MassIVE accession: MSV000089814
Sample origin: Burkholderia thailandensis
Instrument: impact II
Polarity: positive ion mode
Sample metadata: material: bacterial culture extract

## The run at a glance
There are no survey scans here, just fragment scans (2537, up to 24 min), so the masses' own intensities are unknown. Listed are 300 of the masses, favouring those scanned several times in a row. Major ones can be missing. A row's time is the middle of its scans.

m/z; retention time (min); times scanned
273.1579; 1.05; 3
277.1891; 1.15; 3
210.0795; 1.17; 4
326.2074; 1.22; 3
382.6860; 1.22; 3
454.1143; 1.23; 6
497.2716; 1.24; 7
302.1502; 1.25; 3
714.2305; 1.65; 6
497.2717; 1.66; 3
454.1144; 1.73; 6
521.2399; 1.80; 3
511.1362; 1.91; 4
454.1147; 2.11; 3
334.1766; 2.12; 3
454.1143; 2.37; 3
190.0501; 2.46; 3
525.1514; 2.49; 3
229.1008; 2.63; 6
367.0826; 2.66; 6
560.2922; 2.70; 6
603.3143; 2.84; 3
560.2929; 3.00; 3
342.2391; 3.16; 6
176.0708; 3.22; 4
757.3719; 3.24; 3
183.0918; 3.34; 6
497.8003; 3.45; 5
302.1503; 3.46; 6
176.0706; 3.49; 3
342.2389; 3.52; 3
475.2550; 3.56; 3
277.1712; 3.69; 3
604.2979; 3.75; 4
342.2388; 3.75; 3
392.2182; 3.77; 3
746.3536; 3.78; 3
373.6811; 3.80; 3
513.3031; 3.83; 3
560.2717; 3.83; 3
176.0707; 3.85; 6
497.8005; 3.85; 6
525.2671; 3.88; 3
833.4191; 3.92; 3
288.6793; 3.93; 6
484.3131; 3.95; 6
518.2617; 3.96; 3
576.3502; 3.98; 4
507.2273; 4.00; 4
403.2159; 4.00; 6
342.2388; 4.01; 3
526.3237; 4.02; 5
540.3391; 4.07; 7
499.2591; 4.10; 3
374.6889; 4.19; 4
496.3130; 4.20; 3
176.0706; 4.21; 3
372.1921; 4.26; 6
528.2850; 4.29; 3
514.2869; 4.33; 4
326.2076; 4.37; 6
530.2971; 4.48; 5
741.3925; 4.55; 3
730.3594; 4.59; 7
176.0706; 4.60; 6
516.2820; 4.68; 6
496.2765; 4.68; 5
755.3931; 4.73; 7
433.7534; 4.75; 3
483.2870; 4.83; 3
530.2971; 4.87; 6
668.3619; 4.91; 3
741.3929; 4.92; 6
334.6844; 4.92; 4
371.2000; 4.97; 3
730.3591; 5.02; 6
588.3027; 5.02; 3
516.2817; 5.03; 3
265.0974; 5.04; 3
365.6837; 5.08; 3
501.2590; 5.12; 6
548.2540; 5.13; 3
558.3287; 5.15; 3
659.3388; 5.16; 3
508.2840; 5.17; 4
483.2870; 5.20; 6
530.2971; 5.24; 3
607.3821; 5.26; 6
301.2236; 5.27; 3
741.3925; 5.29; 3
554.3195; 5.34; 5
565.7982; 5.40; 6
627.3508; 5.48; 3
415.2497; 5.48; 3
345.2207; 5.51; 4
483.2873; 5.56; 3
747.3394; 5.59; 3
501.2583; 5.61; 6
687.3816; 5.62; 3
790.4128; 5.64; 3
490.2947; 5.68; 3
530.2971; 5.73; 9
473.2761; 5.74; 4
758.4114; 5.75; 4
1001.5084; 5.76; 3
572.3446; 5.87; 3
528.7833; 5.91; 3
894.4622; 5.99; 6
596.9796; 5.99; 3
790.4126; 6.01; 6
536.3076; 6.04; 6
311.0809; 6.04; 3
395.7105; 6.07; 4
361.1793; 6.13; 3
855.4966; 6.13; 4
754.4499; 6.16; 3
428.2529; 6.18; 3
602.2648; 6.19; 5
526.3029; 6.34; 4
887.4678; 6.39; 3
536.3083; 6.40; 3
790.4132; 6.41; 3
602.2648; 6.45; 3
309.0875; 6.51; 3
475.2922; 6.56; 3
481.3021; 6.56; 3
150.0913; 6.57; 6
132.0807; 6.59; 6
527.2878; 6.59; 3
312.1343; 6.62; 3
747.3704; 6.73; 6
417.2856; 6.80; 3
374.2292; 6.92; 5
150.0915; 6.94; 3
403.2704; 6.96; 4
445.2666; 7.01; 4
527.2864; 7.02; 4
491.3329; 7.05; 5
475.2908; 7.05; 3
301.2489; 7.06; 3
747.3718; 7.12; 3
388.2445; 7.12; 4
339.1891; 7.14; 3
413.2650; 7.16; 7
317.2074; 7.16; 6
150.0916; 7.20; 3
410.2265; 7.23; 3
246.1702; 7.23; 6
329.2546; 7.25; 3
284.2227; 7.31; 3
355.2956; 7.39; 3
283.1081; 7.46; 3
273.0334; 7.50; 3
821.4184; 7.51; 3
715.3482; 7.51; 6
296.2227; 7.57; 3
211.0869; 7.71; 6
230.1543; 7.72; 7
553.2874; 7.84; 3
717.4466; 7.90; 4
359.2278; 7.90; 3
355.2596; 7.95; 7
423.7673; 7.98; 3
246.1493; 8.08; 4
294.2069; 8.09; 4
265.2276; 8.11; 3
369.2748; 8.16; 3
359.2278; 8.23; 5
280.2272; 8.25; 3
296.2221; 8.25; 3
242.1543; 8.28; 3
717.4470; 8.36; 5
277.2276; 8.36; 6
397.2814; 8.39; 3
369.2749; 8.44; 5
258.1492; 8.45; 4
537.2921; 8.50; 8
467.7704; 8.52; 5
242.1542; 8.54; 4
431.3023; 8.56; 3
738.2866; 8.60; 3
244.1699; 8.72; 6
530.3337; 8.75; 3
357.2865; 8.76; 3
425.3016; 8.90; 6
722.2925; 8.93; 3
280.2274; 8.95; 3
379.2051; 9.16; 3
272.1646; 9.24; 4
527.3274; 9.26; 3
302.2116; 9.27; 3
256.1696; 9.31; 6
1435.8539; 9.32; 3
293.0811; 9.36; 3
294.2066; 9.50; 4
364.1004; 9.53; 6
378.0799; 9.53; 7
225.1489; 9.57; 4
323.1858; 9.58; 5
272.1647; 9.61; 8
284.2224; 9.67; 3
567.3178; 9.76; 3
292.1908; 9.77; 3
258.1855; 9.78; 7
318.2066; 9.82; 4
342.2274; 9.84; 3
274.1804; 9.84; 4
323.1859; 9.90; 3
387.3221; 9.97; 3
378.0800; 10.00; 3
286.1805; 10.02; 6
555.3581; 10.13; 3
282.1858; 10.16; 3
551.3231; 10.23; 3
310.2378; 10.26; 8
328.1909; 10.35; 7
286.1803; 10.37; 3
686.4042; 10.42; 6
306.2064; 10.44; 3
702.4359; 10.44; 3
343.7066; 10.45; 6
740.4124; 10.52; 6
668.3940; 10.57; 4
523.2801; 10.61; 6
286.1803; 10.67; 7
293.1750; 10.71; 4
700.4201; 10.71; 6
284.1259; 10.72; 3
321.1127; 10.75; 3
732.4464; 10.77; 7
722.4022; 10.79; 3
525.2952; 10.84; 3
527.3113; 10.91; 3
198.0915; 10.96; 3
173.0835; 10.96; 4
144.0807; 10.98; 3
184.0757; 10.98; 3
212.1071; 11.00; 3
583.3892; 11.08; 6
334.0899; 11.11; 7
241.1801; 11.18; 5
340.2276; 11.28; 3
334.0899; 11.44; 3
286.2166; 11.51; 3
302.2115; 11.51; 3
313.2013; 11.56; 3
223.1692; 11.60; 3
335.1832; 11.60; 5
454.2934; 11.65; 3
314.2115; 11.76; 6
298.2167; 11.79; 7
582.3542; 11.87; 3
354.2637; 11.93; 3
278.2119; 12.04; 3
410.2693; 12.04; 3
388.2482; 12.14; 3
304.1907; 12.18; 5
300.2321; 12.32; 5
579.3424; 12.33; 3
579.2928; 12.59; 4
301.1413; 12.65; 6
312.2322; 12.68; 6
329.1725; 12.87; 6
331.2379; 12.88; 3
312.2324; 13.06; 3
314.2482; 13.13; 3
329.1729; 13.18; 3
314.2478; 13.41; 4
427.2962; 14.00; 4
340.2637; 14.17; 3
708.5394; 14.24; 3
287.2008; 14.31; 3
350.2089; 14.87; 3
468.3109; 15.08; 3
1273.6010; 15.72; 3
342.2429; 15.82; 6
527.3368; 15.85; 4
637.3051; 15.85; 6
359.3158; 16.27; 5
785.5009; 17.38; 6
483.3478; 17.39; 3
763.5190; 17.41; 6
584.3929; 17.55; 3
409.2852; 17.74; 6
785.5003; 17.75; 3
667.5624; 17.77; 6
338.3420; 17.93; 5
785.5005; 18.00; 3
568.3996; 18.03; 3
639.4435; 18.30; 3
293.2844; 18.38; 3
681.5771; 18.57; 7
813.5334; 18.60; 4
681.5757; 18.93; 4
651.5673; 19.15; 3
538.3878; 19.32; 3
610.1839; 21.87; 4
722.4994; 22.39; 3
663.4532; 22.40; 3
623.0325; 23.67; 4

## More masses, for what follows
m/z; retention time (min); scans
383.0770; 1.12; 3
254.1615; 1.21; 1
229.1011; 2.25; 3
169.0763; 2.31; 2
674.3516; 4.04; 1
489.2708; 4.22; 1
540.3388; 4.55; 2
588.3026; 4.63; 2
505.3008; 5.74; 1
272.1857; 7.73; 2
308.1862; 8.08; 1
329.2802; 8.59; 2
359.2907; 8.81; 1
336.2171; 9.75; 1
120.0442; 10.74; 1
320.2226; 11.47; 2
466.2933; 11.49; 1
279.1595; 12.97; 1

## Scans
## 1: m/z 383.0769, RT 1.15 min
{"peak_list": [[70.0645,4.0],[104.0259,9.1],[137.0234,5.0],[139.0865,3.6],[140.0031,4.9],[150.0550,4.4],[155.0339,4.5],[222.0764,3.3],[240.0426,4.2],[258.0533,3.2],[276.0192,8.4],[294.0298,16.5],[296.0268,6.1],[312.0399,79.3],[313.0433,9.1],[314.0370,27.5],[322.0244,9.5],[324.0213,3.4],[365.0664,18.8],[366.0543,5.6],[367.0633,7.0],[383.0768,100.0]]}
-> [M+H]+ of C14H20Cl2N2O6, probably Bactobolin, CC(N)C(=O)NC1C2C(=C(O)CC(O)C2O)C(=O)OC1(C)C(Cl)Cl. Likely class: Benzopyrans.
Peak formulas, by exact mass: 383.0768 precursor | 365.0664 C14H19Cl2N2O5+ | 322.0244 C12H14Cl2NO5+ | 312.0399 C11H16Cl2NO5+ | 294.0298 C11H14Cl2NO4+ | 276.0192 C11H12Cl2NO3+ | 258.0533 C11H13ClNO4+ | 240.0426 C11H11ClNO3+ | 222.0764 C11H12NO4+ | 155.0339 C7H7O4+ | 150.0550 C8H8NO2+ | 140.0031 C4H8Cl2N+ | 139.0865 C7H11N2O+ | 137.0234 C7H5O3+ | 104.0259 C4H7ClN+ | 70.0645 C4H8N+
Chance of each structure for C14H20Cl2N2O6 [M+H]+: Bactobolin, CC(N)C(=O)NC1C2C(=C(O)CC(O)C2O)C(=O)OC1(C)C(Cl)Cl: 71% | CC(N)C(=O)NC1C2C(=O)C(=O)C(O)C(O)C2COC1(C)C(Cl)Cl: 3% | other: 26%

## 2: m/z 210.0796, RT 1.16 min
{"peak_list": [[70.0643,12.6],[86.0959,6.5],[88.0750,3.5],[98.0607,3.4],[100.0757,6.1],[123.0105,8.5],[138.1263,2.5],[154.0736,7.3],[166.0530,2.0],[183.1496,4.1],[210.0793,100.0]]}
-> 3[N-Morpholino]propane sulfonic acid, O=S(=O)(O)CCCN1CCOCC1; C7H15NO4S, [M+H]+. No standard was run. Likely class: Oxazinanes.
Peak formulas, by exact mass: 210.0793 precursor | 166.0530 C5H12NO3S+ | 123.0105 C3H7O3S+ | 100.0757 C5H10NO+ methylene-morpholinium | 98.0607 C5H8NO+ | 88.0750 C4H10NO+ | 86.0959 C5H12N+ | 70.0643 C4H8N+
Chance of each structure for C7H15NO4S [M+H]+: 3[N-Morpholino]propane sulfonic acid, O=S(=O)(O)CCCN1CCOCC1: 93% | other: 7%

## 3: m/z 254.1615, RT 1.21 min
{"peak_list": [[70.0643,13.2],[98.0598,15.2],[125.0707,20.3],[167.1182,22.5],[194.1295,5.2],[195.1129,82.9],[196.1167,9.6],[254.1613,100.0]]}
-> [M+H]+ of C11H19N5O2; a weak lead is Verpacamide A, NC(N)=NCCCC1NC(=O)C2CCCN2C1=O or something close to it. Likely class: Carboxylic acids and derivatives.
Peak formulas, by exact mass: 254.1613 precursor | 195.1129 C10H15N2O2+ | 194.1295 C10H16N3O+ | 167.1182 C9H15N2O+ | 125.0707 C6H9N2O+ | 98.0598 C5H8NO+ | 70.0643 C4H8N+

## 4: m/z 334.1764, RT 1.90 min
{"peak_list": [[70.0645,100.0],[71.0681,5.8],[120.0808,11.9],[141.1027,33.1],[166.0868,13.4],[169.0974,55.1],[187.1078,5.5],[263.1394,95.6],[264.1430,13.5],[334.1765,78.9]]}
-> [M+H]+ of C17H23N3O4; probably Ala-Pro-Phe, CC(N)C(=O)N1CCCC1C(=O)NC(Cc1ccccc1)C(=O)O or a near isomer. Likely class: Polypeptides.
Peak formulas, by exact mass: 334.1765 precursor | 263.1394 C14H19N2O3+ | 187.1078 C8H15N2O3+ | 169.0974 C8H13N2O2+ | 166.0868 C9H12NO2+ | 141.1027 C7H13N2O+ | 120.0808 C8H10N+ | 70.0645 C4H8N+

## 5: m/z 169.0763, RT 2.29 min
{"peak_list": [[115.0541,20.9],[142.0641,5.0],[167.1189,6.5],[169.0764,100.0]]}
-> [M+H]+ of C11H8N2; a weak lead is Norharman, c1ccc2c(c1)[nH]c1cnccc12 or something close to it. Likely class: Indoles and derivatives.
Peak formulas, by exact mass: 169.0764 precursor | 115.0541 C9H7+
Chance of each structure for C11H8N2 [M+H]+: Norharman, c1ccc2c(c1)[nH]c1cnccc12: 27% | 5-Carboline, c1ccc2c(c1)[nH]c1ccncc12: 4% | other: 69%

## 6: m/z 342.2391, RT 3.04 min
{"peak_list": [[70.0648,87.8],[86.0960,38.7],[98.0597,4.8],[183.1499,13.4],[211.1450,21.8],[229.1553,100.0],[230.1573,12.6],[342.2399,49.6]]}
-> Putatively diprotin A (C17H31N3O4, [M+H]+): CCC(C)C(N)C(=O)N1CCCC1C(=O)NC(C(=O)O)C(C)CC Isomers are not excluded. (Carboxylic acids and derivatives).
Peak formulas, by exact mass: 342.2399 precursor | 229.1553 C11H21N2O3+ | 211.1450 C11H19N2O2+ | 183.1499 C10H19N2O+ | 98.0597 C5H8NO+ | 86.0960 C5H12N+ | 70.0648 C4H8N+

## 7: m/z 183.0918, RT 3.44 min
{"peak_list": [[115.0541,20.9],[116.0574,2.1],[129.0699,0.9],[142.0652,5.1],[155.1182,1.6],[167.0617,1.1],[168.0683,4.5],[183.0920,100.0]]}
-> Harman, Cc1nccc2c1[nH]c1ccccc12; C12H10N2, [M+H]+. No standard was run. Likely class: Harmala alkaloids.
Peak formulas, by exact mass: 183.0920 precursor | 168.0683 C11H8N2+• | 142.0652 C10H8N+ | 129.0699 C10H9+ | 115.0541 C9H7+
Chance of each structure for C12H10N2 [M+H]+: Harman, Cc1nccc2c1[nH]c1ccccc12: 93% | other: 7%

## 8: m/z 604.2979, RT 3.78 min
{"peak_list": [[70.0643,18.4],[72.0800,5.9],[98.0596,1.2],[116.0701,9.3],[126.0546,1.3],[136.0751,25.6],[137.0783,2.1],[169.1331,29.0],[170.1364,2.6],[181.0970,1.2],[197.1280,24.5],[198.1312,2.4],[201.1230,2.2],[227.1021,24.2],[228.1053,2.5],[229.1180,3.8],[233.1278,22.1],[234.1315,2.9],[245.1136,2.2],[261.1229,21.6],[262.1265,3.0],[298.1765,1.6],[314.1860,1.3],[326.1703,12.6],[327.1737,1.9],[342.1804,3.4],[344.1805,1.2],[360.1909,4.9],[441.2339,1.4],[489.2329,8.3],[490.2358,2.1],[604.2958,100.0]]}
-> [M+H]+ of C29H41N5O9; probably beta-casochemotide-1, CC(C)C(NC(=O)C1CCCN1C(=O)C(N)Cc1ccc(O)cc1)C(=O)NC(CCC(=O)O)C(=O)N1CCCC1C(=O)O or a near isomer. Likely class: Polypeptides.
Peak formulas, by exact mass: 604.2958 precursor | 489.2329 C24H33N4O7+ | 441.2339 C20H33N4O7+ | 360.1909 C19H26N3O4+ | 344.1805 C15H26N3O6+ | 342.1804 C19H24N3O3+ | 326.1703 C15H24N3O5+ | 314.1860 C18H24N3O2+ | 298.1765 C14H24N3O4+ | 261.1229 C14H17N2O3+ | 245.1136 C10H17N2O5+ | 233.1278 C13H17N2O2+ | 229.1180 C10H17N2O4+ | 227.1021 C10H15N2O4+ | 201.1230 C9H17N2O3+ | 197.1280 C10H17N2O2+ | 181.0970 C9H13N2O2+ | 169.1331 C9H17N2O+ | 136.0751 C8H10NO+ | 126.0546 C6H8NO2+ | 116.0701 C5H10NO2+ | 98.0596 C5H8NO+ | 72.0800 C4H10N+ | 70.0643 C4H8N+

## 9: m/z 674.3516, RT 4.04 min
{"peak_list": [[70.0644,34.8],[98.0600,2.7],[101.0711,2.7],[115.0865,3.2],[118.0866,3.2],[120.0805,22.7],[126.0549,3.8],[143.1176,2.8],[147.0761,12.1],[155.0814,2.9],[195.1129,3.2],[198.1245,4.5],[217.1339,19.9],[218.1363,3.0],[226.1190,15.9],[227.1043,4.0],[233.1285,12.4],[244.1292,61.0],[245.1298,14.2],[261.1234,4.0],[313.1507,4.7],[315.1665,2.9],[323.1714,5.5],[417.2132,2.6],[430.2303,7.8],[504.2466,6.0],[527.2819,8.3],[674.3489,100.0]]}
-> [M+H]+ of C32H47N7O9; a weak lead is CC(C)C(NC(=O)C(CO)NC(=O)C(CCC(N)=O)NC(=O)C1CCCN1C(=O)C1CCCN1C(=O)C(N)Cc1ccccc1)C(=O)O or something close to it. Likely class: Polypeptides.
Peak formulas, by exact mass: 674.3489 precursor | 527.2819 C23H39N6O8+ | 430.2303 C18H32N5O7+ | 323.1714 C15H23N4O4+ | 315.1665 C13H23N4O5+ | 313.1507 C13H21N4O5+ | 261.1234 C14H17N2O3+ | 244.1292 C10H18N3O4+ | 233.1285 C13H17N2O2+ | 227.1043 C11H11N6+ | 226.1190 C10H16N3O3+ | 217.1339 C13H17N2O+ | 198.1245 C9H16N3O2+ | 195.1129 C10H15N2O2+ | 155.0814 C7H11N2O2+ | 147.0761 C5H11N2O3+ | 143.1176 C7H15N2O+ | 126.0549 C6H8NO2+ | 120.0805 C8H10N+ | 118.0866 C5H12NO2+ | 115.0865 C5H11N2O+ | 101.0711 C4H9N2O+ | 98.0600 C5H8NO+ | 70.0644 C4H8N+
Chance of each structure for C32H47N7O9 [M+H]+: CC(C)C(NC(=O)C(CO)NC(=O)C(CCC(N)=O)NC(=O)C1CCCN1C(=O)C1CCCN1C(=O)C(N)Cc1ccccc1)C(=O)O: 27% | CC(N)C(=O)NC(C(=O)N1CCCC1C(=O)NC(Cc1ccc(O)cc1)C(=O)N1CCCC1C(=O)NC(CCC(N)=O)C(=O)O)C(C)C: 5% | CC(C)C(NC(=O)C1CCCN1C(=O)C(N)Cc1ccccc1)C(=O)NC(CO)C(=O)N1CCCC1C(=O)NC(CCC(N)=O)C(=O)O (in silico): 4% | other: 64%

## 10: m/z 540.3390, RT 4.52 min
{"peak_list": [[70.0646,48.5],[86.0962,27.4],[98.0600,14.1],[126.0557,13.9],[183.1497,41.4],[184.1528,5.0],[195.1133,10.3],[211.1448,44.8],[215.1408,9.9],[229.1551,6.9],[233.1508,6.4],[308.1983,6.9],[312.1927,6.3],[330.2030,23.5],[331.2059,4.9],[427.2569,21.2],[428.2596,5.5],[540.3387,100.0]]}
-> [M+H]+ of C26H45N5O7; a weak lead is CCC(C)C(N)C(=O)N1CCCC1C(=O)N1CCCC1C(=O)NC(CC(C)C)C(=O)NC(C(=O)O)C(C)O or something close to it. Likely class: Polypeptides.
Peak formulas, by exact mass: 540.3387 precursor | 330.2030 C15H28N3O5+ | 312.1927 C15H26N3O4+ | 308.1983 C18H28O4+• | 229.1551 C11H21N2O3+ | 215.1408 C13H17N3+• | 211.1448 C11H19N2O2+ | 195.1133 C10H15N2O2+ | 183.1497 C10H19N2O+ | 126.0557 C6H8NO2+ | 98.0600 C5H8NO+ | 86.0962 C5H12N+ | 70.0646 C4H8N+
Chance of each structure for C26H45N5O7 [M+H]+: CCC(C)C(N)C(=O)N1CCCC1C(=O)N1CCCC1C(=O)NC(CC(C)C)C(=O)NC(C(=O)O)C(C)O: 28% | CCC(C)C(N)C(=O)N1CCCC1C(=O)N1CCCC1C(=O)NC(C(=O)NC(C(=O)O)C(C)O)C(C)CC (in silico): 3% | CC(C)CC(N)C(=O)N1CCCC1C(=O)N1CCCC1C(=O)NC(CC(C)C)C(=O)NC(C(=O)O)C(C)O (in silico): 3% | other: 66%

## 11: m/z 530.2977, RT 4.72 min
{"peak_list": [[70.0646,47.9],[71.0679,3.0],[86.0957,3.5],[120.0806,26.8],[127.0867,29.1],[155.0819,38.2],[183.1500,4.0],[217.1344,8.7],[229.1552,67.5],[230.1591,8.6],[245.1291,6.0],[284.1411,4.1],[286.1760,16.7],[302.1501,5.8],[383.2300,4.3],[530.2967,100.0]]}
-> [M+H]+ of C27H39N5O6; a weak lead is CCC(C)C(NC(=O)C1CCCN1C(=O)CNC(=O)C1CCCN1C(=O)C(N)Cc1ccccc1)C(=O)O or something close to it. Likely class: Polypeptides.
Peak formulas, by exact mass: 530.2967 precursor | 302.1501 C16H20N3O3+ | 286.1760 C13H24N3O4+ | 245.1291 C14H17N2O2+ | 229.1552 C11H21N2O3+ | 217.1344 C13H17N2O+ | 183.1500 C10H19N2O+ | 155.0819 C7H11N2O2+ | 127.0867 C6H11N2O+ | 120.0806 C8H10N+ | 86.0957 C5H12N+ | 70.0646 C4H8N+
Chance of each structure for C27H39N5O6 [M+H]+: CCC(C)C(NC(=O)C1CCCN1C(=O)CNC(=O)C1CCCN1C(=O)C(N)Cc1ccccc1)C(=O)O: 40% | CC(C)CC(NC(=O)C1CCCN1C(=O)CNC(=O)C1CCCN1C(=O)C(N)Cc1ccccc1)C(=O)O (in silico): 4% | other: 56%

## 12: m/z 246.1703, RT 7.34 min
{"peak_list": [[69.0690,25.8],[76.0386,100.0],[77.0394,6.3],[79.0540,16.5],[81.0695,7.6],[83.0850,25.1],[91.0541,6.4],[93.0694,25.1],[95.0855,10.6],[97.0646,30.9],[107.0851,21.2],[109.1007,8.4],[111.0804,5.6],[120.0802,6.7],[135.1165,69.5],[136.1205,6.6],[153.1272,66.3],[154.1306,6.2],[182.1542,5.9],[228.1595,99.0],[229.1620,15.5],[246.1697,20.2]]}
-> Putatively 3-hydroxydecanoyl glycine (C12H23NO4, [M+H]+): C(C(=O)NCC(=O)O)C(O)CCCCCCC.
Peak formulas, by exact mass: 246.1697 precursor | 228.1595 C12H22NO3+ | 182.1542 C11H20NO+ | 153.1272 C10H17O+ | 135.1165 C10H15+ | 111.0804 C7H11O+ | 109.1007 C8H13+ | 107.0851 C8H11+ | 97.0646 C6H9O+ | 95.0855 C7H11+ | 93.0694 C7H9+ | 83.0850 C6H11+ | 81.0695 C6H9+ | 79.0540 C6H7+ | 76.0386 C2H6NO2+ | 69.0690 C5H9+

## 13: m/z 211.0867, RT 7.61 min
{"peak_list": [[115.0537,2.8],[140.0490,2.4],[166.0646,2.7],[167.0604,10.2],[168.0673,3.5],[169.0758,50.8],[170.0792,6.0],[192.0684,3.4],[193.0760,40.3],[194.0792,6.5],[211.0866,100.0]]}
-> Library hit: 1-acetyl beta carboline; C13H10N2O; [M+H]+; CC(=O)c1nccc2c1[nH]c1ccccc12. Compound class: Harmala alkaloids.
Peak formulas, by exact mass: 211.0866 precursor | 193.0760 C13H9N2+ | 169.0758 C11H9N2+ | 167.0604 C11H7N2+ | 166.0646 C12H8N+

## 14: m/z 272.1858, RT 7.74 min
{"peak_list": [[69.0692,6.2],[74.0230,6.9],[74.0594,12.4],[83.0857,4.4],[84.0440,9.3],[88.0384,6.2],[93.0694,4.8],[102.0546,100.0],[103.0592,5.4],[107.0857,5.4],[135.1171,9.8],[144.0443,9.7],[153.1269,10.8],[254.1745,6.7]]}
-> Putatively 3-hydroxy-C10-homoserine lactone (C14H25NO4, [M+H]+): CCCCCCCC(O)CC(=O)NC1CCOC1=O. Class: Organic acids and derivatives / Carboxylic acids and derivatives.
Peak formulas, by exact mass: 254.1745 C14H24NO3+ | 153.1269 C10H17O+ | 135.1171 C10H15+ | 107.0857 C8H11+ | 102.0546 C4H8NO2+ | 93.0694 C7H9+ | 84.0440 C4H6NO+ | 83.0857 C6H11+ | 74.0594 C3H8NO+ | 74.0230 C2H4NO2+ | 69.0692 C5H9+

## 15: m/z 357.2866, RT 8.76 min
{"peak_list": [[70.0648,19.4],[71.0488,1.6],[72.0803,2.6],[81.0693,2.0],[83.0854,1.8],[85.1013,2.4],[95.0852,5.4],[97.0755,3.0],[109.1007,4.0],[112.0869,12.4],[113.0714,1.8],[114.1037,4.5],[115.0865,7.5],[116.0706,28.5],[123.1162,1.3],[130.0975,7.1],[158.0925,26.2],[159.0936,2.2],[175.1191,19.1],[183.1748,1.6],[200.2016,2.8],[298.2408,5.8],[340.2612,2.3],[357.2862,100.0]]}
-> C18H36N4O3, seen as [M+H]+. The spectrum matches Arg-C12:0, CCCCCCCCCCCC(=O)NC(CCCN=C(N)N)C(=O)O (MSI level 2). Chain isomers are possible. Class: Organic acids and derivatives / Carboxylic acids and derivatives.
Peak formulas, by exact mass: 357.2862 precursor | 200.2016 C12H26NO+ | 183.1748 C12H23O+ | 175.1191 C6H15N4O2+ | 158.0925 C6H12N3O2+ | 130.0975 C5H12N3O+ | 123.1162 C9H15+ | 116.0706 C5H10NO2+ | 115.0865 C5H11N2O+ | 113.0714 C5H9N2O+ | 112.0869 C5H10N3+ | 109.1007 C8H13+ | 97.0755 C5H9N2+ | 95.0852 C7H11+ | 85.1013 C6H13+ | 83.0854 C6H11+ | 81.0693 C6H9+ | 72.0803 C4H10N+ | 71.0488 C4H7O+ | 70.0648 C4H8N+

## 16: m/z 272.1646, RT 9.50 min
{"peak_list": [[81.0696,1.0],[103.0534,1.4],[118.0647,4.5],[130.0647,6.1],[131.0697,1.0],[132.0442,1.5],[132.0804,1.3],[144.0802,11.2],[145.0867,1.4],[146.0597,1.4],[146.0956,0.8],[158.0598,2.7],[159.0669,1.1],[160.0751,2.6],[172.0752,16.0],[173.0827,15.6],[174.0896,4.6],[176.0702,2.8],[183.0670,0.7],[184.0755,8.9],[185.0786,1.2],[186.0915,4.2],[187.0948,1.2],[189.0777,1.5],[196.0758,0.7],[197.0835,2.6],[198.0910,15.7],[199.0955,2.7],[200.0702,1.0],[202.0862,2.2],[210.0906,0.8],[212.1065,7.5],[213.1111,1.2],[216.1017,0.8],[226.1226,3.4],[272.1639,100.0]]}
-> C17H21NO2, seen as [M+H]+. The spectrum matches HMHQ-N-oxide:db, c12ccccc1[n+]([O-])c(CC=CCCCC)c(C)c2O (MSI level 2).
Peak formulas, by exact mass: 272.1639 precursor | 226.1226 C15H16NO+ | 216.1017 C13H14NO2+ | 212.1065 C14H14NO+ | 210.0906 C14H12NO+ | 202.0862 C12H12NO2+ | 200.0702 C12H10NO2+ | 198.0910 C13H12NO+ | 197.0835 C13H11NO+• | 186.0915 C12H12NO+ | 184.0755 C12H10NO+ | 176.0702 C10H10NO2+ | 173.0827 C11H11NO+• | 172.0752 C11H10NO+ | 160.0751 C10H10NO+ | 158.0598 C10H8NO+ | 146.0597 C9H8NO+ | 144.0802 C10H10N+ | 132.0804 C9H10N+ | 132.0442 C8H6NO+ | 130.0647 C9H8N+ | 118.0647 C8H8N+ | 103.0534 C8H7+ | 81.0696 C6H9+

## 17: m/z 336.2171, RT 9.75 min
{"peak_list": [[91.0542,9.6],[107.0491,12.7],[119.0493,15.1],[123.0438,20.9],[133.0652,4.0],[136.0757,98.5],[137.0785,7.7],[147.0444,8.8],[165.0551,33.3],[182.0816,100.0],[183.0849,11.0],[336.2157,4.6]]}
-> C19H29NO4, seen as [M+H]+. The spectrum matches C10:0 N-Acyl Tyrosine, CCCCCCCCCC(=O)NC(Cc1ccc(O)cc1)C(=O)O (MSI level 2). Class: Organic acids and derivatives > Carboxylic acids and derivatives.
Peak formulas, by exact mass: 336.2157 precursor | 182.0816 C9H12NO3+ | 165.0551 C9H9O3+ | 147.0444 C9H7O2+ | 136.0757 C8H10NO+ tyrosine immonium | 123.0438 C7H7O2+ | 119.0493 C8H7O+ | 91.0542 C7H7+ benzyl/tropylium

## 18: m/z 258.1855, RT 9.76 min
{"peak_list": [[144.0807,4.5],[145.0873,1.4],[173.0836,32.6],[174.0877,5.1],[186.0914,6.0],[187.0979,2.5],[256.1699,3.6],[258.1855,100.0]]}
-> [M+H]+ of C17H23NO, probably HMHQ, CCCCCCCc1[nH]c2ccccc2c(=O)c1C. Likely class: Quinolines and derivatives.
Peak formulas, by exact mass: 258.1855 precursor | 186.0914 C12H12NO+ | 173.0836 C11H11NO+• | 144.0807 C10H10N+
Chance of each structure for C17H23NO [M+H]+: HMHQ, CCCCCCCc1[nH]c2ccccc2c(=O)c1C: 83% | other: 17%

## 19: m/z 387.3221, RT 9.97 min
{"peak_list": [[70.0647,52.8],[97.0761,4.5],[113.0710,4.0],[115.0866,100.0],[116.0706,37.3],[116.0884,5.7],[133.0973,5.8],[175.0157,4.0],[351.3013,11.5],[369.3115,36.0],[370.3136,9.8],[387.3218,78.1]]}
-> Formula C21H42N2O4, ion [M+H]+. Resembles 3-hydroxyhexadecanoyl ornithine (CCCCCCCCCCCCCC(O)CC(=O)NC(CCCN)C(=O)O) but not peak for peak; possibly an isomer. Alternative with the same formula: (3-hydroxypentadecanoyl)lysine.
Peak formulas, by exact mass: 387.3218 precursor | 369.3115 C21H41N2O3+ | 351.3013 C21H39N2O2+ | 133.0973 C5H13N2O2+ | 116.0706 C5H10NO2+ | 115.0866 C5H11N2O+ | 113.0710 C5H9N2O+ | 70.0647 C4H8N+

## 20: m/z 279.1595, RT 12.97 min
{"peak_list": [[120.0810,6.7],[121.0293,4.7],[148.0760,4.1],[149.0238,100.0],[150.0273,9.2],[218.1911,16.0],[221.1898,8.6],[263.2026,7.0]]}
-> [M+H]+ of C16H22O4; a weak lead is Dibutyl phthalate, CCCCOC(=O)c1ccccc1C(=O)OCCCC or something close to it. Likely class: Benzene and substituted derivatives.
Peak formulas, by exact mass: 149.0238 C8H5O3+ | 121.0293 C7H5O2+
Chance of each structure for C16H22O4 [M+H]+: Dibutyl phthalate, CCCCOC(=O)c1ccccc1C(=O)OCCCC: 36% | Diisobutyl phthalate, CC(C)COC(=O)c1ccccc1C(=O)OCC(C)C: 6% | Octyl hydrogen phthalate, CCCCCCCCOC(=O)c1ccccc1C(=O)O: 4% | 2-O-butan-2-yl 1-O-butyl benzene-1,2-dicarboxylate, CCCCOC(=O)c1ccccc1C(=O)OC(C)CC: 4% | other: 50%

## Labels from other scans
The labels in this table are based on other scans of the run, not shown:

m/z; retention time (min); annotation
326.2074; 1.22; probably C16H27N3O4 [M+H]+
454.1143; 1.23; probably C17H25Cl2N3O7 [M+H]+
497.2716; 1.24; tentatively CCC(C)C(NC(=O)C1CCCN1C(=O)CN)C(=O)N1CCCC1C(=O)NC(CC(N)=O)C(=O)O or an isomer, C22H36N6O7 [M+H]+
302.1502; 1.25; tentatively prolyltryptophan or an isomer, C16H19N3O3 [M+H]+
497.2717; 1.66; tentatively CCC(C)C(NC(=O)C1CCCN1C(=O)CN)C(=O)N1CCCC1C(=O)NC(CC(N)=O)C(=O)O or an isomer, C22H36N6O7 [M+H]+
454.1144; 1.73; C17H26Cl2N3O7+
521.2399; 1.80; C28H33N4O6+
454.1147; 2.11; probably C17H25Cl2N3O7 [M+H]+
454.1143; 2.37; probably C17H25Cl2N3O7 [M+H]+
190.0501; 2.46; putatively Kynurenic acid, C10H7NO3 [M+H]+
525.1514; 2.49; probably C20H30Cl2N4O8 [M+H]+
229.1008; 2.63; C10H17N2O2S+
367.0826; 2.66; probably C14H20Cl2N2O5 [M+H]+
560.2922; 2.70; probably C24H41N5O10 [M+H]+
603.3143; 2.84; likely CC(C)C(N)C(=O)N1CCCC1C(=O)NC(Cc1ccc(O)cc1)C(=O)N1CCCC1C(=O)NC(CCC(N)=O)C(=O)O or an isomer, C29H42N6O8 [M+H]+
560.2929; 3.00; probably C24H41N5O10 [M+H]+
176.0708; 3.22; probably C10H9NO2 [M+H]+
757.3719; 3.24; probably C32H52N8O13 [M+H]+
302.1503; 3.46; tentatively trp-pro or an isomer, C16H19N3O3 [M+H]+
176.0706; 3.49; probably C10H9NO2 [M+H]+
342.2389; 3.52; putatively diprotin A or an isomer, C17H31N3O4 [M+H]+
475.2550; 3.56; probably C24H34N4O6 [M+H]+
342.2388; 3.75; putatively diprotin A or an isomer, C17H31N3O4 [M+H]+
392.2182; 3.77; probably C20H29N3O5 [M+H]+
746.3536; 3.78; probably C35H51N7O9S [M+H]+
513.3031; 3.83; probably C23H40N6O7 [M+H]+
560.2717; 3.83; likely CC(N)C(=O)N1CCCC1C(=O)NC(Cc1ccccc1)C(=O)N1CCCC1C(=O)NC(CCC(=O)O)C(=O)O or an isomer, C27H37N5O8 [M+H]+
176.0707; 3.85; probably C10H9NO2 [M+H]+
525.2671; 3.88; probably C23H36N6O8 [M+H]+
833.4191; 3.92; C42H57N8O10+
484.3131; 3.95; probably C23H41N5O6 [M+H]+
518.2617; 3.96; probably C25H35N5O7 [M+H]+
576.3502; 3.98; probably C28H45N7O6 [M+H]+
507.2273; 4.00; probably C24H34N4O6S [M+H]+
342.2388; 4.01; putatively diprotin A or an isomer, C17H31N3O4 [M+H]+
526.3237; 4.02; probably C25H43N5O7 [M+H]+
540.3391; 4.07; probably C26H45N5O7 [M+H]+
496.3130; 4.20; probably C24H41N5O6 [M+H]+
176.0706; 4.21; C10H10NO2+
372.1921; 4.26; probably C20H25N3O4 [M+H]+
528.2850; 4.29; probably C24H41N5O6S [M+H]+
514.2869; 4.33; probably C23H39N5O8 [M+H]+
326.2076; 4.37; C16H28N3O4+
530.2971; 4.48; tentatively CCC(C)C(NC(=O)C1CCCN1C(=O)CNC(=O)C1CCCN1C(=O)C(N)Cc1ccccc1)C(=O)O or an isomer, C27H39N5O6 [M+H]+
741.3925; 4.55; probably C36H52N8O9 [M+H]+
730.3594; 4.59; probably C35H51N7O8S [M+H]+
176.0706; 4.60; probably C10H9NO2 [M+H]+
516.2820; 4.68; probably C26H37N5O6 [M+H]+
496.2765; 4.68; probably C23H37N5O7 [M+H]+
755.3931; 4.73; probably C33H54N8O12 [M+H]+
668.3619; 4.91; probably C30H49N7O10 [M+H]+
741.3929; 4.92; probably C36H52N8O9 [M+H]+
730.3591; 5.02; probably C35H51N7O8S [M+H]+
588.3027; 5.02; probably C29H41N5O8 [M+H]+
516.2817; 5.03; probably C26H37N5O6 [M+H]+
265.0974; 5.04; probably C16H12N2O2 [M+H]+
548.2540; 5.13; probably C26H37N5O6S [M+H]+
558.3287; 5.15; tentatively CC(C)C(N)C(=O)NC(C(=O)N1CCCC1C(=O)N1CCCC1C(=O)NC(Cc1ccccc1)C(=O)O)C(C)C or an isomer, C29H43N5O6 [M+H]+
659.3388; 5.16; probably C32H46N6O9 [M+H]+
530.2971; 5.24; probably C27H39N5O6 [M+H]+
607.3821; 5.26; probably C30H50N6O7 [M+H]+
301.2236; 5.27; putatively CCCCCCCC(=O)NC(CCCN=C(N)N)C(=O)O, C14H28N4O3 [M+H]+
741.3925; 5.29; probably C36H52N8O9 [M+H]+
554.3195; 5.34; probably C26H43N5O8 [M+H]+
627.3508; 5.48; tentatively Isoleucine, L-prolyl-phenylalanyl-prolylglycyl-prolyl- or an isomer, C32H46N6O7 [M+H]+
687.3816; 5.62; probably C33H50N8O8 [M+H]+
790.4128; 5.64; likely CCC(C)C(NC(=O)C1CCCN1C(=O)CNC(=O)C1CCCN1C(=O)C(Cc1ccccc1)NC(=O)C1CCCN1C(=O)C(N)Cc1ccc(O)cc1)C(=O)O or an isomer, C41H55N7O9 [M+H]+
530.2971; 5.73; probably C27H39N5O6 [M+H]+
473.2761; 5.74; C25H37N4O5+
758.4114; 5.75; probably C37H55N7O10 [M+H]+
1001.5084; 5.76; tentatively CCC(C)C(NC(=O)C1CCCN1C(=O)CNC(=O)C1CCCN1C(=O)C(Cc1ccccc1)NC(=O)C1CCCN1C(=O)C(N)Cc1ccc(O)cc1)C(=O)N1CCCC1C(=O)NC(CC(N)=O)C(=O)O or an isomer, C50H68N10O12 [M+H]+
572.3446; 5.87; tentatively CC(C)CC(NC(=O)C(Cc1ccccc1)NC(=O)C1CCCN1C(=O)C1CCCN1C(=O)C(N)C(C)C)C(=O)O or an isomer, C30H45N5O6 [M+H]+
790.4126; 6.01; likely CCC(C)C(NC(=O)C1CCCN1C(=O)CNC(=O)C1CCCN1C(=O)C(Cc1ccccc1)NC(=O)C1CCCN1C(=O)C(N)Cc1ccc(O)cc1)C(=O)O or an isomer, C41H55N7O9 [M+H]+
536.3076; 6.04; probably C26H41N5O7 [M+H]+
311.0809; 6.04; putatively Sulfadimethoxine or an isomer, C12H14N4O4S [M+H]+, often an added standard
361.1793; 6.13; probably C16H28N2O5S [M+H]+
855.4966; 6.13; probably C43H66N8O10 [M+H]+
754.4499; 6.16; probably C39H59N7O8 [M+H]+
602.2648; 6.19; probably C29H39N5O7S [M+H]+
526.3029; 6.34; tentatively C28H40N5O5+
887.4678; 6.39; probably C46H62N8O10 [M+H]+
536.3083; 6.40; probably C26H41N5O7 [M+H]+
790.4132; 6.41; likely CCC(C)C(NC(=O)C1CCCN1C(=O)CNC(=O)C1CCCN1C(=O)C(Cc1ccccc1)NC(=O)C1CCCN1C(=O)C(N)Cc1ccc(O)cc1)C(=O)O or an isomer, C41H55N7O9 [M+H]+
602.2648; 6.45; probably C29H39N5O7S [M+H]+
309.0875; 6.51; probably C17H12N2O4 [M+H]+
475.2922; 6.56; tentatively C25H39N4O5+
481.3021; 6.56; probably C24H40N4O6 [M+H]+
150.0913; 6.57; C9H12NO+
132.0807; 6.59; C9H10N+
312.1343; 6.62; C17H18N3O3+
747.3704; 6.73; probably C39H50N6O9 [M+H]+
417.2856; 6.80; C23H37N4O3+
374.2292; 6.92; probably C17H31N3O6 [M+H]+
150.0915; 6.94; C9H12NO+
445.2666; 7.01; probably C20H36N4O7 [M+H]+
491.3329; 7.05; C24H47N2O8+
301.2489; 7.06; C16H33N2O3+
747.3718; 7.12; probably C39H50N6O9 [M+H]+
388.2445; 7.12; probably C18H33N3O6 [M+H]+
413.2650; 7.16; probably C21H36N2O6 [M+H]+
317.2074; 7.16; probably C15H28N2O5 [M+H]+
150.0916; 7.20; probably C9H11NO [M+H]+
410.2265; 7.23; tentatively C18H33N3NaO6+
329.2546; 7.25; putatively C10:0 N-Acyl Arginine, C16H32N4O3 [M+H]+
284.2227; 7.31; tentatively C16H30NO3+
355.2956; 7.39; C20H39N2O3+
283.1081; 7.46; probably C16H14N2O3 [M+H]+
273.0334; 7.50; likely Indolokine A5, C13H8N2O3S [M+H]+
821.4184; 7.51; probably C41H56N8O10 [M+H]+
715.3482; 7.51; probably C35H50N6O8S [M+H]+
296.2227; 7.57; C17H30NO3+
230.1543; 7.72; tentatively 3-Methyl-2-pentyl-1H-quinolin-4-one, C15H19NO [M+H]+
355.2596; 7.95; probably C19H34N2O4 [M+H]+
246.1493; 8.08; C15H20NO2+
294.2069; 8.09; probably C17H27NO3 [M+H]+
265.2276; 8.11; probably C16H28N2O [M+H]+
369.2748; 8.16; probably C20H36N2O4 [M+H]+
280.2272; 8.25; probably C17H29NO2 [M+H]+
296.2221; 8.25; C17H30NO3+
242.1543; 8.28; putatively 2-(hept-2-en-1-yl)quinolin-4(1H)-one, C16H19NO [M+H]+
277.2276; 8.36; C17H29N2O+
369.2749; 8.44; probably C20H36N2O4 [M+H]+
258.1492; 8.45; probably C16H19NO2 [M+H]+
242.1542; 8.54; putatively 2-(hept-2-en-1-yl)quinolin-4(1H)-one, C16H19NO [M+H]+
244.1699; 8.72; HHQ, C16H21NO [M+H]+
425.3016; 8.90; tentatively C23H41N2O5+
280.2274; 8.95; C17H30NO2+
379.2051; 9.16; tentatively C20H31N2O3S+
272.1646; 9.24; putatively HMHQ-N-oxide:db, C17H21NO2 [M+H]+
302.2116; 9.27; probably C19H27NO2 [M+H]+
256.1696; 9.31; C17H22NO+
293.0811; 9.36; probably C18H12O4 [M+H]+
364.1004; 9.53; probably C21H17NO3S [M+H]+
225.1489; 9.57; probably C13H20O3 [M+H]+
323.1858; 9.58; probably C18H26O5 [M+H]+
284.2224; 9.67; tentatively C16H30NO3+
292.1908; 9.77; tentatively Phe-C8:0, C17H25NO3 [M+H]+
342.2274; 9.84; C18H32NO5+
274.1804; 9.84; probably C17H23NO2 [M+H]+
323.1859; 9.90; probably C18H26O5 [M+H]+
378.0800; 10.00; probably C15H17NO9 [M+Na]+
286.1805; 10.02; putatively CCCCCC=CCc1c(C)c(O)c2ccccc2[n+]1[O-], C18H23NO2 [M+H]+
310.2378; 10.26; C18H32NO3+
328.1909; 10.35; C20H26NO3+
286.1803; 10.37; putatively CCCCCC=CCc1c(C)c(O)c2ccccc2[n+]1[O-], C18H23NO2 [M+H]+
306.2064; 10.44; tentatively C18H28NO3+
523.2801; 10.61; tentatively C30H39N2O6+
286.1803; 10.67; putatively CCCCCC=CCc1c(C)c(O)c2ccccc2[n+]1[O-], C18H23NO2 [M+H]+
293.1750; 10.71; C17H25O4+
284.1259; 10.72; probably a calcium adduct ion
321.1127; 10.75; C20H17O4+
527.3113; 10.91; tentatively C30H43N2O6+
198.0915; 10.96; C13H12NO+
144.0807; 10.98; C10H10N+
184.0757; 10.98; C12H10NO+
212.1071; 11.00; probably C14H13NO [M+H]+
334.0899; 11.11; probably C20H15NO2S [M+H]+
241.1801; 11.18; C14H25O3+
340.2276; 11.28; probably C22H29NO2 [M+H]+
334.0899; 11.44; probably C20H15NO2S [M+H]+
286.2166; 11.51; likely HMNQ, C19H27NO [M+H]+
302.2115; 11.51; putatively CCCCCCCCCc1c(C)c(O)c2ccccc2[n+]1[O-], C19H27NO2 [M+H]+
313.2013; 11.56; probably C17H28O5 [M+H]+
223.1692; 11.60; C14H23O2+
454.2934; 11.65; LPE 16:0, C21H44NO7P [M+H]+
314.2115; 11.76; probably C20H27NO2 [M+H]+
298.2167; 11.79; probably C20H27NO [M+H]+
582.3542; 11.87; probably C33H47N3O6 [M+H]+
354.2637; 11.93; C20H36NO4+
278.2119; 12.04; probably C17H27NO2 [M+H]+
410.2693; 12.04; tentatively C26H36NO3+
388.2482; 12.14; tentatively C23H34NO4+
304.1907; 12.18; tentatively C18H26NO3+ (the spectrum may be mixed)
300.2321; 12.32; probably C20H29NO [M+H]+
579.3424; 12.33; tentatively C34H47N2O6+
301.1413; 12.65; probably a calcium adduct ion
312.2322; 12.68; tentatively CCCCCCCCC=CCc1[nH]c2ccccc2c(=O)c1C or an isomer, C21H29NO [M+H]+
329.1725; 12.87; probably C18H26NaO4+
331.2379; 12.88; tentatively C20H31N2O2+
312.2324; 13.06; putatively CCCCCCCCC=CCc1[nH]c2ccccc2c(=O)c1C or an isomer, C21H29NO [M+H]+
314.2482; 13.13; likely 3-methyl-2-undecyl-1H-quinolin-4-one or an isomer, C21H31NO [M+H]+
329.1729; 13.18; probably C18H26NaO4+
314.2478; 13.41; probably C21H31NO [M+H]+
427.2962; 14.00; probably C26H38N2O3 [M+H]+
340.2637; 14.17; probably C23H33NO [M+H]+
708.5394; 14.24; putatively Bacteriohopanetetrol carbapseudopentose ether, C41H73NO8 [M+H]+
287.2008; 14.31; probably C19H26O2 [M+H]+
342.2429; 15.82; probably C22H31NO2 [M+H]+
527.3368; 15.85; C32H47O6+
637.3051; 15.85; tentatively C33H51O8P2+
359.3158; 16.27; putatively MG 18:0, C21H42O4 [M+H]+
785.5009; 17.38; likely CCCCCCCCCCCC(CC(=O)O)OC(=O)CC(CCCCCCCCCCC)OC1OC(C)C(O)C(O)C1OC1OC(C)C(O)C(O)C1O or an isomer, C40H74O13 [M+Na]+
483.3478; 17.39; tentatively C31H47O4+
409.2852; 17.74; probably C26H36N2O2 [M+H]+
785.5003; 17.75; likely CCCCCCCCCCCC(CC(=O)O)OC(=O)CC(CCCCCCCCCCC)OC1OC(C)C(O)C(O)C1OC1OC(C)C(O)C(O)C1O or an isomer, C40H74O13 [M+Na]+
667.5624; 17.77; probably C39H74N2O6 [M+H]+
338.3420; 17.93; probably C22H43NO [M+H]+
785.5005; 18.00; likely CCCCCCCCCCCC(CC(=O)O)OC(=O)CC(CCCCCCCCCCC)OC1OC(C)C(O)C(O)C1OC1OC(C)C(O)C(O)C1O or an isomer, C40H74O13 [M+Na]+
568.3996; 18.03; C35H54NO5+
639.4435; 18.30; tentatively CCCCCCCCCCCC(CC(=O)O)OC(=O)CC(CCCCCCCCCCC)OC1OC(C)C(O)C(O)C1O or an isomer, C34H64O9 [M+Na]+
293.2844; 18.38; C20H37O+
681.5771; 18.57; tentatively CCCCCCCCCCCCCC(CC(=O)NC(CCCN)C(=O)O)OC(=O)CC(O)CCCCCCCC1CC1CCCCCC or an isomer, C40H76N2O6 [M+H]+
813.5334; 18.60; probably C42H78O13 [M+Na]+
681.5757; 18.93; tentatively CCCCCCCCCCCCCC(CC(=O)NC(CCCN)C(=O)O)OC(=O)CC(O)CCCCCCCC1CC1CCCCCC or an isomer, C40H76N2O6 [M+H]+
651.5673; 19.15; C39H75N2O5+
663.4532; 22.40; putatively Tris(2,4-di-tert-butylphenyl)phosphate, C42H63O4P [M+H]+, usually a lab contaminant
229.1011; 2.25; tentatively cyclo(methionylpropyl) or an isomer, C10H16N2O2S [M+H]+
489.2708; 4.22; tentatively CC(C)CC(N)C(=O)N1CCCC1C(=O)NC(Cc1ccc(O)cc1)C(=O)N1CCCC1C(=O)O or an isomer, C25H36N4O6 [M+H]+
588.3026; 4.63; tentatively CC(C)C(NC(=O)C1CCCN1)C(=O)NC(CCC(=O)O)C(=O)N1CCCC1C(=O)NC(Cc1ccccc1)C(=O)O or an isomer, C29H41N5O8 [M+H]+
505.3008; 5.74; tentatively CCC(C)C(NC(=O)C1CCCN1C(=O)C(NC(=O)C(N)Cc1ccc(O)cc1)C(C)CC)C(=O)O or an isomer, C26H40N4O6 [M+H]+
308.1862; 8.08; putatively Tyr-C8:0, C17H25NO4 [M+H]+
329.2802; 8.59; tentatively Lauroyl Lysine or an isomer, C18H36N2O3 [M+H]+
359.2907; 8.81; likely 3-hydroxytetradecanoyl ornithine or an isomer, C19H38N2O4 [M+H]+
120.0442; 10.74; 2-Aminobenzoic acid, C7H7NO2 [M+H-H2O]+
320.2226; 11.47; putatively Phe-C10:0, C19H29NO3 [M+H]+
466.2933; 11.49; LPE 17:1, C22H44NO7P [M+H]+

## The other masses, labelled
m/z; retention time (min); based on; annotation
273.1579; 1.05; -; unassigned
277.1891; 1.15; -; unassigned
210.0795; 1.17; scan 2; 3[N-Morpholino]propane sulfonic acid, C7H15NO4S [M+H]+, usually a lab contaminant
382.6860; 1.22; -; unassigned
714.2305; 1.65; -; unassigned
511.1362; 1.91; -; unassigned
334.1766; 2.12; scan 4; likely Ala-Pro-Phe or an isomer, C17H23N3O4 [M+H]+
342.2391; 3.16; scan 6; putatively diprotin A or an isomer, C17H31N3O4 [M+H]+
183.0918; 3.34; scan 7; Harman, C12H10N2 [M+H]+
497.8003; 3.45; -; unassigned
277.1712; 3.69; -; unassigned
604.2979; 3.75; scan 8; likely beta-casochemotide-1 or an isomer, C29H41N5O9 [M+H]+
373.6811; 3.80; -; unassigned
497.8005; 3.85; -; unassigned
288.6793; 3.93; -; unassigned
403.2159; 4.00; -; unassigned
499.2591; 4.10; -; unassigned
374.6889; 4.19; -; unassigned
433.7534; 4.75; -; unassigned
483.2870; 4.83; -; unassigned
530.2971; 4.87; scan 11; tentatively CCC(C)C(NC(=O)C1CCCN1C(=O)CNC(=O)C1CCCN1C(=O)C(N)Cc1ccccc1)C(=O)O or an isomer, C27H39N5O6 [M+H]+
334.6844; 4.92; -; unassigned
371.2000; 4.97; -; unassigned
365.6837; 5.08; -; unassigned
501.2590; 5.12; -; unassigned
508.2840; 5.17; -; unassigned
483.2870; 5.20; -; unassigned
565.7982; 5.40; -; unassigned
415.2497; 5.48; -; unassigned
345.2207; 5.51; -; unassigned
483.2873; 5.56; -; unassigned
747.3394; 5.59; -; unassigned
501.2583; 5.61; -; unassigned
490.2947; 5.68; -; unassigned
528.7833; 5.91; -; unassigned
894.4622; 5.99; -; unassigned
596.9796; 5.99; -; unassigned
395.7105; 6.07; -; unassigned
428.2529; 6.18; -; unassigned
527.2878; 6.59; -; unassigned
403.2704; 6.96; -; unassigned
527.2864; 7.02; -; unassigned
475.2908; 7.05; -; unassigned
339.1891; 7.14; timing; probably [M+Na]+ of the molecule that gives 317.2074 (C15H28N2O5)
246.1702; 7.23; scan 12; putatively 3-hydroxydecanoyl glycine, C12H23NO4 [M+H]+
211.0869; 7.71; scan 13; putatively 1-acetyl beta carboline, C13H10N2O [M+H]+
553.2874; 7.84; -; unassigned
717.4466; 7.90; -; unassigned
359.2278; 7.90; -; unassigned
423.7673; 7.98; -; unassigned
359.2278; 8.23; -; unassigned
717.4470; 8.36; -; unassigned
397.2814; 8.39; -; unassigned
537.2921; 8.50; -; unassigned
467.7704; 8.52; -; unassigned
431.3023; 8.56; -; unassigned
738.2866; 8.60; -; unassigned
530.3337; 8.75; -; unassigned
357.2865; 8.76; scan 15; putatively Arg-C12:0 or an isomer, C18H36N4O3 [M+H]+
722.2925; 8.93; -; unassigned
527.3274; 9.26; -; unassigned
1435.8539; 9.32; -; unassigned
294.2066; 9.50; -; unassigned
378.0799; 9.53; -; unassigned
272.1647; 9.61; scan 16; putatively HMHQ-N-oxide:db, C17H21NO2 [M+H]+
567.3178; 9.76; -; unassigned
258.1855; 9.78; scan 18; likely HMHQ, C17H23NO [M+H]+
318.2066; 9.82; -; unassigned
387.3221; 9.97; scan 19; tentatively 3-hydroxyhexadecanoyl ornithine or an isomer, C21H42N2O4 [M+H]+
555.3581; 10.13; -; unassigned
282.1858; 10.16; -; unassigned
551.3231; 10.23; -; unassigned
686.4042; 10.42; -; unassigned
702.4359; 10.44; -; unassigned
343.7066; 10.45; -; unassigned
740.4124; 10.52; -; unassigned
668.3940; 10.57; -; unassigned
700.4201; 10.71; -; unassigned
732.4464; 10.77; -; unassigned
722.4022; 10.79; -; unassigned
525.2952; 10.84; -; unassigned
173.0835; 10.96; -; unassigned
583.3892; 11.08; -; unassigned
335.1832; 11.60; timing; probably [M+Na]+ of the molecule that gives 313.2013 (C17H28O5)
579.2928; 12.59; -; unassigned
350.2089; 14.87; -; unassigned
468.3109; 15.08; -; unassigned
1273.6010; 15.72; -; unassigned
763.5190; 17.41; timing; probably [M+H]+ of the molecule that gives 785.5009 (C40H74O13)
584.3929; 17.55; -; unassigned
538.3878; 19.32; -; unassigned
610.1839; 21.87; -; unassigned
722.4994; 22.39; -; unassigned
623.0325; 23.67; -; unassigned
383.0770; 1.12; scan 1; likely Bactobolin, C14H20Cl2N2O6 [M+H]+
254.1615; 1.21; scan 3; tentatively Verpacamide A or an isomer, C11H19N5O2 [M+H]+
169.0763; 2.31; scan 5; tentatively Norharman or an isomer, C11H8N2 [M+H]+
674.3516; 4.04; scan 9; tentatively CC(C)C(NC(=O)C(CO)NC(=O)C(CCC(N)=O)NC(=O)C1CCCN1C(=O)C1CCCN1C(=O)C(N)Cc1ccccc1)C(=O)O or an isomer, C32H47N7O9 [M+H]+
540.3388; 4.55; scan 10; tentatively CCC(C)C(N)C(=O)N1CCCC1C(=O)N1CCCC1C(=O)NC(CC(C)C)C(=O)NC(C(=O)O)C(C)O or an isomer, C26H45N5O7 [M+H]+
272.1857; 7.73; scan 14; putatively 3-hydroxy-C10-homoserine lactone, C14H25NO4 [M+H]+
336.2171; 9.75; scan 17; putatively C10:0 N-Acyl Tyrosine, C19H29NO4 [M+H]+
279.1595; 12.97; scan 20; tentatively Dibutyl phthalate or an isomer, C16H22O4 [M+H]+, usually a lab contaminant

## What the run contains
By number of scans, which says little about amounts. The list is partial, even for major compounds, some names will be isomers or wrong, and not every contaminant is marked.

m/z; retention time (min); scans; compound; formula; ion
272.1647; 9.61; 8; putatively HMHQ-N-oxide:db; C17H21NO2; [M+H]+
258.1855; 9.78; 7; likely HMHQ; C17H23NO; [M+H]+
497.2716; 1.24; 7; tentatively CCC(C)C(NC(=O)C1CCCN1C(=O)CN)C(=O)N1CCCC1C(=O)NC(CC(N)=O)C(=O)O or an isomer; C22H36N6O7; [M+H]+
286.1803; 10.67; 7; putatively CCCCCC=CCc1c(C)c(O)c2ccccc2[n+]1[O-]; C18H23NO2; [M+H]+
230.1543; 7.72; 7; tentatively 3-Methyl-2-pentyl-1H-quinolin-4-one; C15H19NO; [M+H]+
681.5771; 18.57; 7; tentatively CCCCCCCCCCCCCC(CC(=O)NC(CCCN)C(=O)O)OC(=O)CC(O)CCCCCCCC1CC1CCCCCC or an isomer; C40H76N2O6; [M+H]+
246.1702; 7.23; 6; putatively 3-hydroxydecanoyl glycine; C12H23NO4; [M+H]+
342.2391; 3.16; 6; putatively diprotin A or an isomer; C17H31N3O4; [M+H]+
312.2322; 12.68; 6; tentatively CCCCCCCCC=CCc1[nH]c2ccccc2c(=O)c1C or an isomer; C21H29NO; [M+H]+
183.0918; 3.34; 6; Harman; C12H10N2; [M+H]+
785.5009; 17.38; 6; likely CCCCCCCCCCCC(CC(=O)O)OC(=O)CC(CCCCCCCCCCC)OC1OC(C)C(O)C(O)C1OC1OC(C)C(O)C(O)C1O or an isomer; C40H74O13; [M+Na]+
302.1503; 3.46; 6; tentatively trp-pro or an isomer; C16H19N3O3; [M+H]+
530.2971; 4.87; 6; tentatively CCC(C)C(NC(=O)C1CCCN1C(=O)CNC(=O)C1CCCN1C(=O)C(N)Cc1ccccc1)C(=O)O or an isomer; C27H39N5O6; [M+H]+
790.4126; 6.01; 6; likely CCC(C)C(NC(=O)C1CCCN1C(=O)CNC(=O)C1CCCN1C(=O)C(Cc1ccccc1)NC(=O)C1CCCN1C(=O)C(N)Cc1ccc(O)cc1)C(=O)O or an isomer; C41H55N7O9; [M+H]+
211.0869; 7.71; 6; putatively 1-acetyl beta carboline; C13H10N2O; [M+H]+
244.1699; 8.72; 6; HHQ; C16H21NO; [M+H]+
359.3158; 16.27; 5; putatively MG 18:0; C21H42O4; [M+H]+
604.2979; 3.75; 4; likely beta-casochemotide-1 or an isomer; C29H41N5O9; [M+H]+
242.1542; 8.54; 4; putatively 2-(hept-2-en-1-yl)quinolin-4(1H)-one; C16H19NO; [M+H]+
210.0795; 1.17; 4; 3[N-Morpholino]propane sulfonic acid, usually a lab contaminant; C7H15NO4S; [M+H]+
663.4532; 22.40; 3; putatively Tris(2,4-di-tert-butylphenyl)phosphate, usually a lab contaminant; C42H63O4P; [M+H]+
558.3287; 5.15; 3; tentatively CC(C)C(N)C(=O)NC(C(=O)N1CCCC1C(=O)N1CCCC1C(=O)NC(Cc1ccccc1)C(=O)O)C(C)C or an isomer; C29H43N5O6; [M+H]+
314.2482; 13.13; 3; likely 3-methyl-2-undecyl-1H-quinolin-4-one or an isomer; C21H31NO; [M+H]+
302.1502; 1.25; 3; tentatively prolyltryptophan or an isomer; C16H19N3O3; [M+H]+
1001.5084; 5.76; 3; tentatively CCC(C)C(NC(=O)C1CCCN1C(=O)CNC(=O)C1CCCN1C(=O)C(Cc1ccccc1)NC(=O)C1CCCN1C(=O)C(N)Cc1ccc(O)cc1)C(=O)N1CCCC1C(=O)NC(CC(N)=O)C(=O)O or an isomer; C50H68N10O12; [M+H]+
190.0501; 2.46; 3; putatively Kynurenic acid; C10H7NO3; [M+H]+
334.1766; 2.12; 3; likely Ala-Pro-Phe or an isomer; C17H23N3O4; [M+H]+
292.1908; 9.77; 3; tentatively Phe-C8:0; C17H25NO3; [M+H]+
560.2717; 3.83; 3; likely CC(N)C(=O)N1CCCC1C(=O)NC(Cc1ccccc1)C(=O)N1CCCC1C(=O)NC(CCC(=O)O)C(=O)O or an isomer; C27H37N5O8; [M+H]+
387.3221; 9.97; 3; tentatively 3-hydroxyhexadecanoyl ornithine or an isomer; C21H42N2O4; [M+H]+
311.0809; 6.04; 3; putatively Sulfadimethoxine or an isomer, often an added standard; C12H14N4O4S; [M+H]+
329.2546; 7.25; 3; putatively C10:0 N-Acyl Arginine; C16H32N4O3; [M+H]+
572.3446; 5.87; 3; tentatively CC(C)CC(NC(=O)C(Cc1ccccc1)NC(=O)C1CCCN1C(=O)C1CCCN1C(=O)C(N)C(C)C)C(=O)O or an isomer; C30H45N5O6; [M+H]+
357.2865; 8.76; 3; putatively Arg-C12:0 or an isomer; C18H36N4O3; [M+H]+
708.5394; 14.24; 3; putatively Bacteriohopanetetrol carbapseudopentose ether; C41H73NO8; [M+H]+
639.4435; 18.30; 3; tentatively CCCCCCCCCCCC(CC(=O)O)OC(=O)CC(CCCCCCCCCCC)OC1OC(C)C(O)C(O)C1O or an isomer; C34H64O9; [M+Na]+
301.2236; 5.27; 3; putatively CCCCCCCC(=O)NC(CCCN=C(N)N)C(=O)O; C14H28N4O3; [M+H]+
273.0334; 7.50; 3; likely Indolokine A5; C13H8N2O3S; [M+H]+
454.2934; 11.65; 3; LPE 16:0; C21H44NO7P; [M+H]+
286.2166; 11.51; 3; likely HMNQ; C19H27NO; [M+H]+
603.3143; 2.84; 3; likely CC(C)C(N)C(=O)N1CCCC1C(=O)NC(Cc1ccc(O)cc1)C(=O)N1CCCC1C(=O)NC(CCC(N)=O)C(=O)O or an isomer; C29H42N6O8; [M+H]+
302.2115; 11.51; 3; putatively CCCCCCCCCc1c(C)c(O)c2ccccc2[n+]1[O-]; C19H27NO2; [M+H]+
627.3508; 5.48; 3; tentatively Isoleucine, L-prolyl-phenylalanyl-prolylglycyl-prolyl- or an isomer; C32H46N6O7; [M+H]+
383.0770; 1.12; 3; likely Bactobolin; C14H20Cl2N2O6; [M+H]+
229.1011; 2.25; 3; tentatively cyclo(methionylpropyl) or an isomer; C10H16N2O2S; [M+H]+
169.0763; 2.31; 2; tentatively Norharman or an isomer; C11H8N2; [M+H]+
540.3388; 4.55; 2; tentatively CCC(C)C(N)C(=O)N1CCCC1C(=O)N1CCCC1C(=O)NC(CC(C)C)C(=O)NC(C(=O)O)C(C)O or an isomer; C26H45N5O7; [M+H]+
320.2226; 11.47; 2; putatively Phe-C10:0; C19H29NO3; [M+H]+
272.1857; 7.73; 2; putatively 3-hydroxy-C10-homoserine lactone; C14H25NO4; [M+H]+
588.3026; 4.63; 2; tentatively CC(C)C(NC(=O)C1CCCN1)C(=O)NC(CCC(=O)O)C(=O)N1CCCC1C(=O)NC(Cc1ccccc1)C(=O)O or an isomer; C29H41N5O8; [M+H]+
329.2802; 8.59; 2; tentatively Lauroyl Lysine or an isomer; C18H36N2O3; [M+H]+
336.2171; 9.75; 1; putatively C10:0 N-Acyl Tyrosine; C19H29NO4; [M+H]+
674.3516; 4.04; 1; tentatively CC(C)C(NC(=O)C(CO)NC(=O)C(CCC(N)=O)NC(=O)C1CCCN1C(=O)C1CCCN1C(=O)C(N)Cc1ccccc1)C(=O)O or an isomer; C32H47N7O9; [M+H]+
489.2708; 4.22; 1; tentatively CC(C)CC(N)C(=O)N1CCCC1C(=O)NC(Cc1ccc(O)cc1)C(=O)N1CCCC1C(=O)O or an isomer; C25H36N4O6; [M+H]+
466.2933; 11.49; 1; LPE 17:1; C22H44NO7P; [M+H]+
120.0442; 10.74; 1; 2-Aminobenzoic acid; C7H7NO2; [M+H-H2O]+
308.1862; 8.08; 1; putatively Tyr-C8:0; C17H25NO4; [M+H]+
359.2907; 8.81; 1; likely 3-hydroxytetradecanoyl ornithine or an isomer; C19H38N2O4; [M+H]+
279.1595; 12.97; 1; tentatively Dibutyl phthalate or an isomer, usually a lab contaminant; C16H22O4; [M+H]+
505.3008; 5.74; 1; tentatively CCC(C)C(NC(=O)C1CCCN1C(=O)C(NC(=O)C(N)Cc1ccc(O)cc1)C(C)CC)C(=O)O or an isomer; C26H40N4O6; [M+H]+
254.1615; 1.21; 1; tentatively Verpacamide A or an isomer; C11H19N5O2; [M+H]+